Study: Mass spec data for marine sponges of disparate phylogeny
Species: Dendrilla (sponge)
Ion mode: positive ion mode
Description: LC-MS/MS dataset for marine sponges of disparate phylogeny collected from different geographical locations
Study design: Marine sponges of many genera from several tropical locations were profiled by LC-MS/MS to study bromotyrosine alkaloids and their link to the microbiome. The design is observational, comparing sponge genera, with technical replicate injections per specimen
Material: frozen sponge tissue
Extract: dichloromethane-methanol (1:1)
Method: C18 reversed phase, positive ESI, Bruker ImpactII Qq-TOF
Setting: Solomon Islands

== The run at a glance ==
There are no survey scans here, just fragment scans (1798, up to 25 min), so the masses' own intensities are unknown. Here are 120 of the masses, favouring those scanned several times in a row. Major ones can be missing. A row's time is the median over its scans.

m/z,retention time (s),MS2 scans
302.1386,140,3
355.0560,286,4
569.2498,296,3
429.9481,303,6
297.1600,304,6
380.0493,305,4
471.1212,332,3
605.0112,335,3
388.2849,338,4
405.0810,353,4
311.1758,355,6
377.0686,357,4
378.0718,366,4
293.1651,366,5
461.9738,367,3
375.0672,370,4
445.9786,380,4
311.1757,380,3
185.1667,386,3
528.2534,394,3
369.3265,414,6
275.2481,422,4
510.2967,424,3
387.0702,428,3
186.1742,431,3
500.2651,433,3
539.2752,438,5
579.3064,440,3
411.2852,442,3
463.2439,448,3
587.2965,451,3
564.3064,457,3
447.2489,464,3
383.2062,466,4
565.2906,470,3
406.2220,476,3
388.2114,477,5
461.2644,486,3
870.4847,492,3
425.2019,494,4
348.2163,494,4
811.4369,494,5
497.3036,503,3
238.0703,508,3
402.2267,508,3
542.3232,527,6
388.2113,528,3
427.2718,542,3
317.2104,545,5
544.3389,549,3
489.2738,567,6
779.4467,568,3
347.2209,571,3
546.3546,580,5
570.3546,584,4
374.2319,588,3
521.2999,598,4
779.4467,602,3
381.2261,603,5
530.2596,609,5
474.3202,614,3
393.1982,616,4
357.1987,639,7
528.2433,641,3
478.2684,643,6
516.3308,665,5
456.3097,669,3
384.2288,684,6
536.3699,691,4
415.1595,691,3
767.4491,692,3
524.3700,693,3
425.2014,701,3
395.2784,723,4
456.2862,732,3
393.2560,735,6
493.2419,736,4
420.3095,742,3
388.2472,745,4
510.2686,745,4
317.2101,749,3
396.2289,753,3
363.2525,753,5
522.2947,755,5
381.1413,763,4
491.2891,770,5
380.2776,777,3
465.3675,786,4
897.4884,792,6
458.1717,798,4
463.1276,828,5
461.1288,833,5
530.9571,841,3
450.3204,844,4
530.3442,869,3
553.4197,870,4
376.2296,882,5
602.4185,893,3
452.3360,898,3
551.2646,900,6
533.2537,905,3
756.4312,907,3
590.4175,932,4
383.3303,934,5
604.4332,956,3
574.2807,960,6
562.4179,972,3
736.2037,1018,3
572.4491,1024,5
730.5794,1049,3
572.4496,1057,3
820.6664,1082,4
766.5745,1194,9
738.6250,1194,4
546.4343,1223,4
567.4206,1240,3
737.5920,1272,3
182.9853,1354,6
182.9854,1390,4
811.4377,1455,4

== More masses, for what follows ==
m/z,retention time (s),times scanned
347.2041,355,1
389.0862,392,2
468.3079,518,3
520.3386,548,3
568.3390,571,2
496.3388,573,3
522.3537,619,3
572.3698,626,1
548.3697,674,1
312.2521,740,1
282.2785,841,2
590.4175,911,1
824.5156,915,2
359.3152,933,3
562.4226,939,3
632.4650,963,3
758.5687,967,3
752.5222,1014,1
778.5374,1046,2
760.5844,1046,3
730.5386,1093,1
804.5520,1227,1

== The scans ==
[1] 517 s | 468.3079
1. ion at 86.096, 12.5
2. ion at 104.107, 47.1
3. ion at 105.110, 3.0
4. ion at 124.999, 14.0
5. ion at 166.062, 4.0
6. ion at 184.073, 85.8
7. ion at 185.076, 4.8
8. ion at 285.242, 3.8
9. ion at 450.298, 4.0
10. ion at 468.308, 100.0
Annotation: [M+H]+ of LPC 14:0, C22H46NO7P (rule-based lipid annotation). The spectrum gives chain length, not branching or attachment site.
Peaks: 86.096: C5H12N+; 104.107: C5H14NO+; 124.999: C2H6O4P+; 166.062: C5H13NO3P+; 184.073: C5H15NO4P+; 285.242: C17H33O3+; 450.298: C22H45NO6P+; 468.308: precursor

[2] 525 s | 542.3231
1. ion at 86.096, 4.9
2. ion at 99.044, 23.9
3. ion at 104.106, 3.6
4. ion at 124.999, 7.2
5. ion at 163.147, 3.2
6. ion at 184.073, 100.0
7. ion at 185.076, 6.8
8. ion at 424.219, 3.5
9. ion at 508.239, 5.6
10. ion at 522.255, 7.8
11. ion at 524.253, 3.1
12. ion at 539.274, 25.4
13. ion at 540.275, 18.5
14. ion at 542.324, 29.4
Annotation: Lipid: LPC 20:5 (C28H48NO7P, [M+H]+).
Peaks: 86.096: C5H12N+; 99.044: C5H7O2+; 124.999: C2H6O4P+; 184.073: C5H15NO4P+; 542.324: precursor

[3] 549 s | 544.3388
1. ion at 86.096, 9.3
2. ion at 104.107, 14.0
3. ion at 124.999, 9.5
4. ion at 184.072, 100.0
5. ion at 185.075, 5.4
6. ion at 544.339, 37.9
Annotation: [M+H]+ of LPC 20:4, C28H50NO7P (rule-based lipid annotation).
Peaks: 86.096: C5H12N+; 104.107: C5H14NO+; 124.999: C2H6O4P+; 184.072: C5H15NO4P+; 544.339: precursor

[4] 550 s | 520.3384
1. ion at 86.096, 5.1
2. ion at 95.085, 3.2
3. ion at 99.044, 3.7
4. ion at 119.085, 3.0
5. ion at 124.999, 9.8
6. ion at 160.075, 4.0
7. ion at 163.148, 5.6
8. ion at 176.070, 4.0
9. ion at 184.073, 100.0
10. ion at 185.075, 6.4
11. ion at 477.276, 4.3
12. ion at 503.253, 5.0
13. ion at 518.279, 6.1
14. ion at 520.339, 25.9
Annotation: lysophosphatidylcholine; LPC 18:2; C26H50NO7P; [M+H]+.
Peaks: 86.096: C5H12N+; 124.999: C2H6O4P+; 163.148: C12H19+; 184.073: C5H15NO4P+; 520.339: precursor

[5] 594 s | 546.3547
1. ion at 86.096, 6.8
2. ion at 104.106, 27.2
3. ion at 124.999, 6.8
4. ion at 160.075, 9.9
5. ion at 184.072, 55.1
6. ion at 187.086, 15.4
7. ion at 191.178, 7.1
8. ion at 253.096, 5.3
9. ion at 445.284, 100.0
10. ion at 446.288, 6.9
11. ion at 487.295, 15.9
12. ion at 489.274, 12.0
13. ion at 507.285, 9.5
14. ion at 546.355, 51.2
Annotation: Level 3: LPC 20:3 | C28H52NO7P | [M+H]+.
Peaks: 86.096: C5H12N+; 104.106: C5H14NO+; 124.999: C2H6O4P+; 160.075: C10H10NO+; 184.072: C5H15NO4P+; 191.178: C14H23+; 445.284: C27H42O3P+; 546.355: precursor

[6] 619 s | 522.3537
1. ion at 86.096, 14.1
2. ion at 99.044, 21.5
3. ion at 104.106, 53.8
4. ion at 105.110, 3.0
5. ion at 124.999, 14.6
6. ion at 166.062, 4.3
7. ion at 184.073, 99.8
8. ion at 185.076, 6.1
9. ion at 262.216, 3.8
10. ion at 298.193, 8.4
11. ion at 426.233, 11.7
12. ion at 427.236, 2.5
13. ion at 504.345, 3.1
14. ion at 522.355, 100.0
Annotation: lysophosphatidylcholine; LPC 18:1; C26H52NO7P; [M+H]+.
Peaks: 86.096: C5H12N+; 99.044: C5H7O2+; 104.106: C5H14NO+; 124.999: C2H6O4P+; 166.062: C5H13NO3P+; 184.073: C5H15NO4P+; 522.355: precursor

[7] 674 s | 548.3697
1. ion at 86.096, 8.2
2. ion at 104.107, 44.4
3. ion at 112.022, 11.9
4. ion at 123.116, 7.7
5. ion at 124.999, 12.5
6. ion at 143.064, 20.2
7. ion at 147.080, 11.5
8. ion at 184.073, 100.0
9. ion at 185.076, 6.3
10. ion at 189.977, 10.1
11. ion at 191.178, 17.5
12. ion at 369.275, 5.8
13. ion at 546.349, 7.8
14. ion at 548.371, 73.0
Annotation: Fragments are those of a lysophosphatidylcholine. Mass fits LPC 20:2, C28H54NO7P, as [M+H]+.
Peaks: 86.096: C5H12N+; 104.107: C5H14NO+; 123.116: C9H15+; 124.999: C2H6O4P+; 147.080: C10H11O+; 184.073: C5H15NO4P+; 191.178: C14H23+; 369.275: C18H42O5P+; 548.371: precursor

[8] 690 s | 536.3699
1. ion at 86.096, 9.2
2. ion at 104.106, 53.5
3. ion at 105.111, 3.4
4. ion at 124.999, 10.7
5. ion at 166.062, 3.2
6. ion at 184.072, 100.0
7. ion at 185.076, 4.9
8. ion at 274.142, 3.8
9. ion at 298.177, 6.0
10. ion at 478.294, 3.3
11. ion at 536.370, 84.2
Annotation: LPC 19:1, C27H54NO7P, [M+H]+; lysophosphatidylcholine by its class-specific fragments. Double-bond position and branching are not determined.
Peaks: 86.096: C5H12N+; 104.106: C5H14NO+; 124.999: C2H6O4P+; 184.072: C5H15NO4P+; 298.177: C12H29NO5P+; 536.370: precursor

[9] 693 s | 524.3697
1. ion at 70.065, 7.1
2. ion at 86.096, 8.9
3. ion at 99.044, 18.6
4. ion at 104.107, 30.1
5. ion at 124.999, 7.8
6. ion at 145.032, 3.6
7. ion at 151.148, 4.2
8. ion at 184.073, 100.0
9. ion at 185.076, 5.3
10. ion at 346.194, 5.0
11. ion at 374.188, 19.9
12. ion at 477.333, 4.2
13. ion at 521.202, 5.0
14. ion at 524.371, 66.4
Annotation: Level 3: LPC 18:0 | C26H54NO7P | [M+H]+.
Peaks: 70.065: C4H8N+; 86.096: C5H12N+; 99.044: C5H7O2+; 104.107: C5H14NO+; 124.999: C2H6O4P+; 151.148: C11H19+; 184.073: C5H15NO4P+; 477.333: C25H50O6P+; 524.371: precursor

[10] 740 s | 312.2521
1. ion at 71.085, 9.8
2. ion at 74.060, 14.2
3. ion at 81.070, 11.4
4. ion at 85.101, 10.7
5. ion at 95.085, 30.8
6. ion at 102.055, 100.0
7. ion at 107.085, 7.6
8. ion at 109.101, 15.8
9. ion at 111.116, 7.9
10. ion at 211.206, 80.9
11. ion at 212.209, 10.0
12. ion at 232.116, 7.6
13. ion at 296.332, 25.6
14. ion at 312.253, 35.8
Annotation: Level 3: C18H33NO3 | [M+H]+ | C14-homoserine lactone or isomer | CCCCCCCCCCCCCC(=O)NC1CCOC1=O Chain isomers are possible. Class: Carboxylic acids and derivatives.
Peaks: 71.085: C5H11+; 74.060: C3H8NO+; 81.070: C6H9+; 85.101: C6H13+; 95.085: C7H11+; 102.055: C4H8NO2+; 109.101: C8H13+; 111.116: C8H15+; 211.206: C14H27O+; 312.253: precursor

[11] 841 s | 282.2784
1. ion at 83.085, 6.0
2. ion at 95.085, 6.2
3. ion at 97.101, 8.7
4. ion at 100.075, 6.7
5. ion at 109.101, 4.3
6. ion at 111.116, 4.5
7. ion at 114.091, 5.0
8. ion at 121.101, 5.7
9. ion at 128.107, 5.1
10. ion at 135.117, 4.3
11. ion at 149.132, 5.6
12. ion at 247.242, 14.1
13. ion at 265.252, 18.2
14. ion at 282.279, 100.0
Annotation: A weak lead: FA 18:1 amide, C18H35NO, [M+H]+. Estimated probability 0.61.
Peaks: 83.085: C6H11+; 95.085: C7H11+; 97.101: C7H13+; 100.075: C5H10NO+; 109.101: C8H13+; 111.116: C8H15+; 114.091: C6H12NO+; 121.101: C9H13+; 128.107: C7H14NO+; 135.117: C10H15+; 149.132: C11H17+; 247.242: C18H31+; 265.252: C18H33O+; 282.279: precursor

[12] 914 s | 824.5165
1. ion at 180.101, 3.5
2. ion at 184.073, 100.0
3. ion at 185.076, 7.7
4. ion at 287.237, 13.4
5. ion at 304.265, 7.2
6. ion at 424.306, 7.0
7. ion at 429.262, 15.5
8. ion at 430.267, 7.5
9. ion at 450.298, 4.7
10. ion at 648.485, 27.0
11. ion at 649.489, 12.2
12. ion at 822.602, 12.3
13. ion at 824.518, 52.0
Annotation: Lipid: PC 40:11 (C48H74NO8P, [M+H]+).
Peaks: 184.073: C5H15NO4P+; 287.237: C20H31O+; 424.306: C24H42NO5+; 824.518: precursor

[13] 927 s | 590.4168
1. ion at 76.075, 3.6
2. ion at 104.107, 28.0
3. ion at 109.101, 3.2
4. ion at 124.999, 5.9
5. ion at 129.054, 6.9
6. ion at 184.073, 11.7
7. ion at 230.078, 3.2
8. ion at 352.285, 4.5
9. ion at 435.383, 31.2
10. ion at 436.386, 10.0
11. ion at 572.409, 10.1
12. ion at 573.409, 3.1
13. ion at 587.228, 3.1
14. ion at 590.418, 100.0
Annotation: Lipid: LPC 23:2 (C31H60NO7P, [M+H]+). Double-bond position and branching are not determined.
Peaks: 76.075: C3H10NO+; 104.107: C5H14NO+; 109.101: C8H13+; 124.999: C2H6O4P+; 129.054: C6H9O3+; 184.073: C5H15NO4P+; 230.078: C6H17NO6P+; 352.285: C21H38NO3+; 435.383: C28H51O3+; 590.418: precursor

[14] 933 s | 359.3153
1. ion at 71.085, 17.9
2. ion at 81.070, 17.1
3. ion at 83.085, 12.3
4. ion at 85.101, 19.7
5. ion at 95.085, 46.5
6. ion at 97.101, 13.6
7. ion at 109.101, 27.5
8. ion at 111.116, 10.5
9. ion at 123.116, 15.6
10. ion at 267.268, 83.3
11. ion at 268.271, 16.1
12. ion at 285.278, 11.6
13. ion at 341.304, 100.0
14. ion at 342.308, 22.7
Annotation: Tentative: MG 18:0 (C21H42O4, [M+H]+). Class: monoacylglycerol.
Peaks: 71.085: C5H11+; 81.070: C6H9+; 83.085: C6H11+; 85.101: C6H13+; 95.085: C7H11+; 97.101: C7H13+; 109.101: C8H13+; 111.116: C8H15+; 123.116: C9H15+; 267.268: C18H35O+; 285.278: C18H37O2+; 341.304: C21H41O3+

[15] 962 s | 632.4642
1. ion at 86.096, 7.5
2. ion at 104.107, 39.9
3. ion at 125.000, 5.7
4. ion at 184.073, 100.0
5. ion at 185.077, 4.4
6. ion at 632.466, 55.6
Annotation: Likely the lipid LPC 26:2 (C34H66NO7P, [M+H]+). Estimated probability 0.71.
Peaks: 86.096: C5H12N+; 104.107: C5H14NO+; 125.000: C2H6O4P+; 184.073: C5H15NO4P+; 632.466: precursor

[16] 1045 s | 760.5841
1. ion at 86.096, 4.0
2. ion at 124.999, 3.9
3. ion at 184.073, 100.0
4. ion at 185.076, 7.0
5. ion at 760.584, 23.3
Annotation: Lipid: PC 34:1 (C42H82NO8P, [M+H]+).
Peaks: 86.096: C5H12N+; 184.073: C5H15NO4P+; 760.584: precursor

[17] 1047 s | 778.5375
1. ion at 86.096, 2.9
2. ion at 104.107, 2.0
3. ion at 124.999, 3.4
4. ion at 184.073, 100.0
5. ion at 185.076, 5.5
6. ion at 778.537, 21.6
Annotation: PC 36:6, C44H76NO8P, [M+H]+; phosphatidylcholine by its class-specific fragments.
Peaks: 184.073: C5H15NO4P+; 778.537: precursor

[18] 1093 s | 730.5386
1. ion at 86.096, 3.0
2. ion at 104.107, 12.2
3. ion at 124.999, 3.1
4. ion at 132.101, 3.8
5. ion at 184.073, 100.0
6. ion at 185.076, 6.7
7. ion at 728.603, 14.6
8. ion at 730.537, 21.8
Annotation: PC 32:2, C40H76NO8P, [M+H]+; phosphatidylcholine by its class-specific fragments.
Peaks: 104.107: C5H14NO+; 184.073: C5H15NO4P+; 730.537: precursor

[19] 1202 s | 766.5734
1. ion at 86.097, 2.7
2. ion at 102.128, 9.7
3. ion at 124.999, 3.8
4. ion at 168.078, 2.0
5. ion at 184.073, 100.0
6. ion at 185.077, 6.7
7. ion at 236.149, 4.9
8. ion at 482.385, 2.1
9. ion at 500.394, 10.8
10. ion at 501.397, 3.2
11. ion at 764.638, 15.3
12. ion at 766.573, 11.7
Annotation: Level 3: PC O-36:5 | C44H80NO7P | [M+H]+. Only the total of carbons and double bonds is known.
Peaks: 102.128: C6H16N+; 184.073: C5H15NO4P+; 766.573: precursor

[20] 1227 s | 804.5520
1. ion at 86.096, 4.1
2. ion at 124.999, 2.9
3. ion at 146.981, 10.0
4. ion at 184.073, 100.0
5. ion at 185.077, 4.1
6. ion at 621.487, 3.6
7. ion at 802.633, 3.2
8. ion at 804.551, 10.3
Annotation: Lipid PC 38:7 (C46H78NO8P, [M+H]+); chains and positions are not fixed. Estimated probability 0.94.
Peaks: 86.096: C5H12N+; 184.073: C5H15NO4P+; 804.551: precursor

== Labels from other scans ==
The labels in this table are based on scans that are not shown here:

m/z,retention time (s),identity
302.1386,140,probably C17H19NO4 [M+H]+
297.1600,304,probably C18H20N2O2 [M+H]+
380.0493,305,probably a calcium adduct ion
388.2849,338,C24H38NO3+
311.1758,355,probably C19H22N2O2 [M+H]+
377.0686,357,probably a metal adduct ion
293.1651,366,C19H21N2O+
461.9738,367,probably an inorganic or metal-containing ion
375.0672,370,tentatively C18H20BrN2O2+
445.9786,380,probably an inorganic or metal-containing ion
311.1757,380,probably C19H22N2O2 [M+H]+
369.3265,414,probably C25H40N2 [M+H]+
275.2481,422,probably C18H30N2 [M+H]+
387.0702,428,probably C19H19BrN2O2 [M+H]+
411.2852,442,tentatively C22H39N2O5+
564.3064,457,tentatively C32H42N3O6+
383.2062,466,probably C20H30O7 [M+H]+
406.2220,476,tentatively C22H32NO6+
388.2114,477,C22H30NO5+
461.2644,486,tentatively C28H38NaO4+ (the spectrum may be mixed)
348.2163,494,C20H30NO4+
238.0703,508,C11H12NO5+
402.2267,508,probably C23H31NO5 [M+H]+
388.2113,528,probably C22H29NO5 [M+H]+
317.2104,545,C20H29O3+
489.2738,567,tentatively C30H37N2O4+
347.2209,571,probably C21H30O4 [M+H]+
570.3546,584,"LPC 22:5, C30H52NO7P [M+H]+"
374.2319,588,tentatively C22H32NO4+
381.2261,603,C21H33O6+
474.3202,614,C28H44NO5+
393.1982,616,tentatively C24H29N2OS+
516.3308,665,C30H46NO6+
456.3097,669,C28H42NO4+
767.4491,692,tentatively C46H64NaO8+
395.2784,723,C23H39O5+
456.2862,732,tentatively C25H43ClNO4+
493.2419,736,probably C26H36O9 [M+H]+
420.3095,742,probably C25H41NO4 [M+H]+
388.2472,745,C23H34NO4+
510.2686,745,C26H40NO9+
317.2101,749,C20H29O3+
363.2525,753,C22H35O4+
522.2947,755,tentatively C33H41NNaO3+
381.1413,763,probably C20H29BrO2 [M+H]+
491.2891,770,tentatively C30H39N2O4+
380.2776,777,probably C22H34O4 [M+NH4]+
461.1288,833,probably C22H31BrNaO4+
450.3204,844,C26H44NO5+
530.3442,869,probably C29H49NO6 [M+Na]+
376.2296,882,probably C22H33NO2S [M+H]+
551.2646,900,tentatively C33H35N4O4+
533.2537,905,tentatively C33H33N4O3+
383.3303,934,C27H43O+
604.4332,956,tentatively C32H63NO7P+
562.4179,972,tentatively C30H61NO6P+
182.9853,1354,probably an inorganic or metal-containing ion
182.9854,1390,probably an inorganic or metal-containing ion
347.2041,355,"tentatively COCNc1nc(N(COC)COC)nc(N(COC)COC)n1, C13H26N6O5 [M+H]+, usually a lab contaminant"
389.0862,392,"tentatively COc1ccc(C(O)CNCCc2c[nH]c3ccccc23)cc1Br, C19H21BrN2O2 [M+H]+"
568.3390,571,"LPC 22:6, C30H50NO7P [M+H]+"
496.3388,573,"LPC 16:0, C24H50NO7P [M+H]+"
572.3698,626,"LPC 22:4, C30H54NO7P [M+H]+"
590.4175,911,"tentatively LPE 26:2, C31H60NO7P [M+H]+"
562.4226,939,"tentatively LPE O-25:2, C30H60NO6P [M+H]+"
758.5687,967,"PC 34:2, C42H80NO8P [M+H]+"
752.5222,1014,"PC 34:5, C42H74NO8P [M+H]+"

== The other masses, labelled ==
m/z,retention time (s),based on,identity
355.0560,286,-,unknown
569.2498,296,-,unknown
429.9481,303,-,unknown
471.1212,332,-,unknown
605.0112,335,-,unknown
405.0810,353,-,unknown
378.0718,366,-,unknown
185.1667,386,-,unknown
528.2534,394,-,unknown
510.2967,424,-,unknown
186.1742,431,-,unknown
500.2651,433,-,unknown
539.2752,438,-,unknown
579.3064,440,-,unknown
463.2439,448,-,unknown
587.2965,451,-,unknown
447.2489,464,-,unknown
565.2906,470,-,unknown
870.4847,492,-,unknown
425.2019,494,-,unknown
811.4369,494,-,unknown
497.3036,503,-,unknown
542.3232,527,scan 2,"LPC 20:5, C28H48NO7P [M+H]+"
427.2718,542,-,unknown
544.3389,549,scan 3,"LPC 20:4, C28H50NO7P [M+H]+"
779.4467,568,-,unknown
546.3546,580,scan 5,"LPC 20:3, C28H52NO7P [M+H]+"
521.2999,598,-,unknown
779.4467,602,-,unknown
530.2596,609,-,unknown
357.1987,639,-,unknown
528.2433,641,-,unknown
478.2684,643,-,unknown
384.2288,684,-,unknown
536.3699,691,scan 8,"LPC 19:1, C27H54NO7P [M+H]+"
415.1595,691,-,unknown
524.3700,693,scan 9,"LPC 18:0, C26H54NO7P [M+H]+"
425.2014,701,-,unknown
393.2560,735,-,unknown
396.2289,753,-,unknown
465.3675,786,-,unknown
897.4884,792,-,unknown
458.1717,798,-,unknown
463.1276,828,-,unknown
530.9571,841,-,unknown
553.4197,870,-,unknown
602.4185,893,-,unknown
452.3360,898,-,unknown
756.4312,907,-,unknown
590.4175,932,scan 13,"LPC 23:2, C31H60NO7P [M+H]+"
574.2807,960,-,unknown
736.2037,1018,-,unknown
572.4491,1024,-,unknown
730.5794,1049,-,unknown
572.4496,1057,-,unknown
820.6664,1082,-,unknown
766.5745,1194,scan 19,"PC O-36:5, C44H80NO7P [M+H]+"
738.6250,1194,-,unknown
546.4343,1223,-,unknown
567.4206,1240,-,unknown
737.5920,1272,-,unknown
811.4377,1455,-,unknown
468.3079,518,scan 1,"LPC 14:0, C22H46NO7P [M+H]+"
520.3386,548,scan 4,"LPC 18:2, C26H50NO7P [M+H]+"
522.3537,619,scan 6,"LPC 18:1, C26H52NO7P [M+H]+"
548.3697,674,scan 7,"LPC 20:2, C28H54NO7P [M+H]+"
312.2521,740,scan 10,"tentatively C14-homoserine lactone or an isomer, C18H33NO3 [M+H]+"
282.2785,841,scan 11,"tentatively FA 18:1 amide, C18H35NO [M+H]+, usually a lab contaminant"
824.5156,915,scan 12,"PC 40:11, C48H74NO8P [M+H]+"
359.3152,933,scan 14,"tentatively MG 18:0 or an isomer, C21H42O4 [M+H]+"
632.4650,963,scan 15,"likely LPC 26:2, C34H66NO7P [M+H]+"
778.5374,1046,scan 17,"PC 36:6, C44H76NO8P [M+H]+"
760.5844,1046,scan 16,"PC 34:1, C42H82NO8P [M+H]+"
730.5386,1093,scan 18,"PC 32:2, C40H76NO8P [M+H]+"
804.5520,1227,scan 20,"PC 38:7, C46H78NO8P [M+H]+"

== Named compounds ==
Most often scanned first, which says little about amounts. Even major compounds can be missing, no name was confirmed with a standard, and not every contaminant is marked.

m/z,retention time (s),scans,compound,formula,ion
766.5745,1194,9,PC O-36:5,C44H80NO7P,[M+H]+
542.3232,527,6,LPC 20:5,C28H48NO7P,[M+H]+
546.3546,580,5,LPC 20:3,C28H52NO7P,[M+H]+
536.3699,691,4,LPC 19:1,C27H54NO7P,[M+H]+
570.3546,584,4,LPC 22:5,C30H52NO7P,[M+H]+
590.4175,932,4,LPC 23:2,C31H60NO7P,[M+H]+
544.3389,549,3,LPC 20:4,C28H50NO7P,[M+H]+
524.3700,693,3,LPC 18:0,C26H54NO7P,[M+H]+
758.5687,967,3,PC 34:2,C42H80NO8P,[M+H]+
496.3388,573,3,LPC 16:0,C24H50NO7P,[M+H]+
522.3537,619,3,LPC 18:1,C26H52NO7P,[M+H]+
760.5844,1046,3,PC 34:1,C42H82NO8P,[M+H]+
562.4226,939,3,tentatively LPE O-25:2,C30H60NO6P,[M+H]+
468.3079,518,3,LPC 14:0,C22H46NO7P,[M+H]+
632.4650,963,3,likely LPC 26:2,C34H66NO7P,[M+H]+
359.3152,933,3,tentatively MG 18:0 or an isomer,C21H42O4,[M+H]+
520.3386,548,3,LPC 18:2,C26H50NO7P,[M+H]+
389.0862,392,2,tentatively COc1ccc(C(O)CNCCc2c[nH]c3ccccc23)cc1Br,C19H21BrN2O2,[M+H]+
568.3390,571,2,LPC 22:6,C30H50NO7P,[M+H]+
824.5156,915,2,PC 40:11,C48H74NO8P,[M+H]+
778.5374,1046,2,PC 36:6,C44H76NO8P,[M+H]+
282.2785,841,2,"tentatively FA 18:1 amide, usually a lab contaminant",C18H35NO,[M+H]+
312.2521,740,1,tentatively C14-homoserine lactone or an isomer,C18H33NO3,[M+H]+
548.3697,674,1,LPC 20:2,C28H54NO7P,[M+H]+
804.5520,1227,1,PC 38:7,C46H78NO8P,[M+H]+
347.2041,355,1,"tentatively COCNc1nc(N(COC)COC)nc(N(COC)COC)n1, usually a lab contaminant",C13H26N6O5,[M+H]+
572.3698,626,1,LPC 22:4,C30H54NO7P,[M+H]+
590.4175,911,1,tentatively LPE 26:2,C31H60NO7P,[M+H]+
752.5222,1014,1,PC 34:5,C42H74NO8P,[M+H]+
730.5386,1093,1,PC 32:2,C40H76NO8P,[M+H]+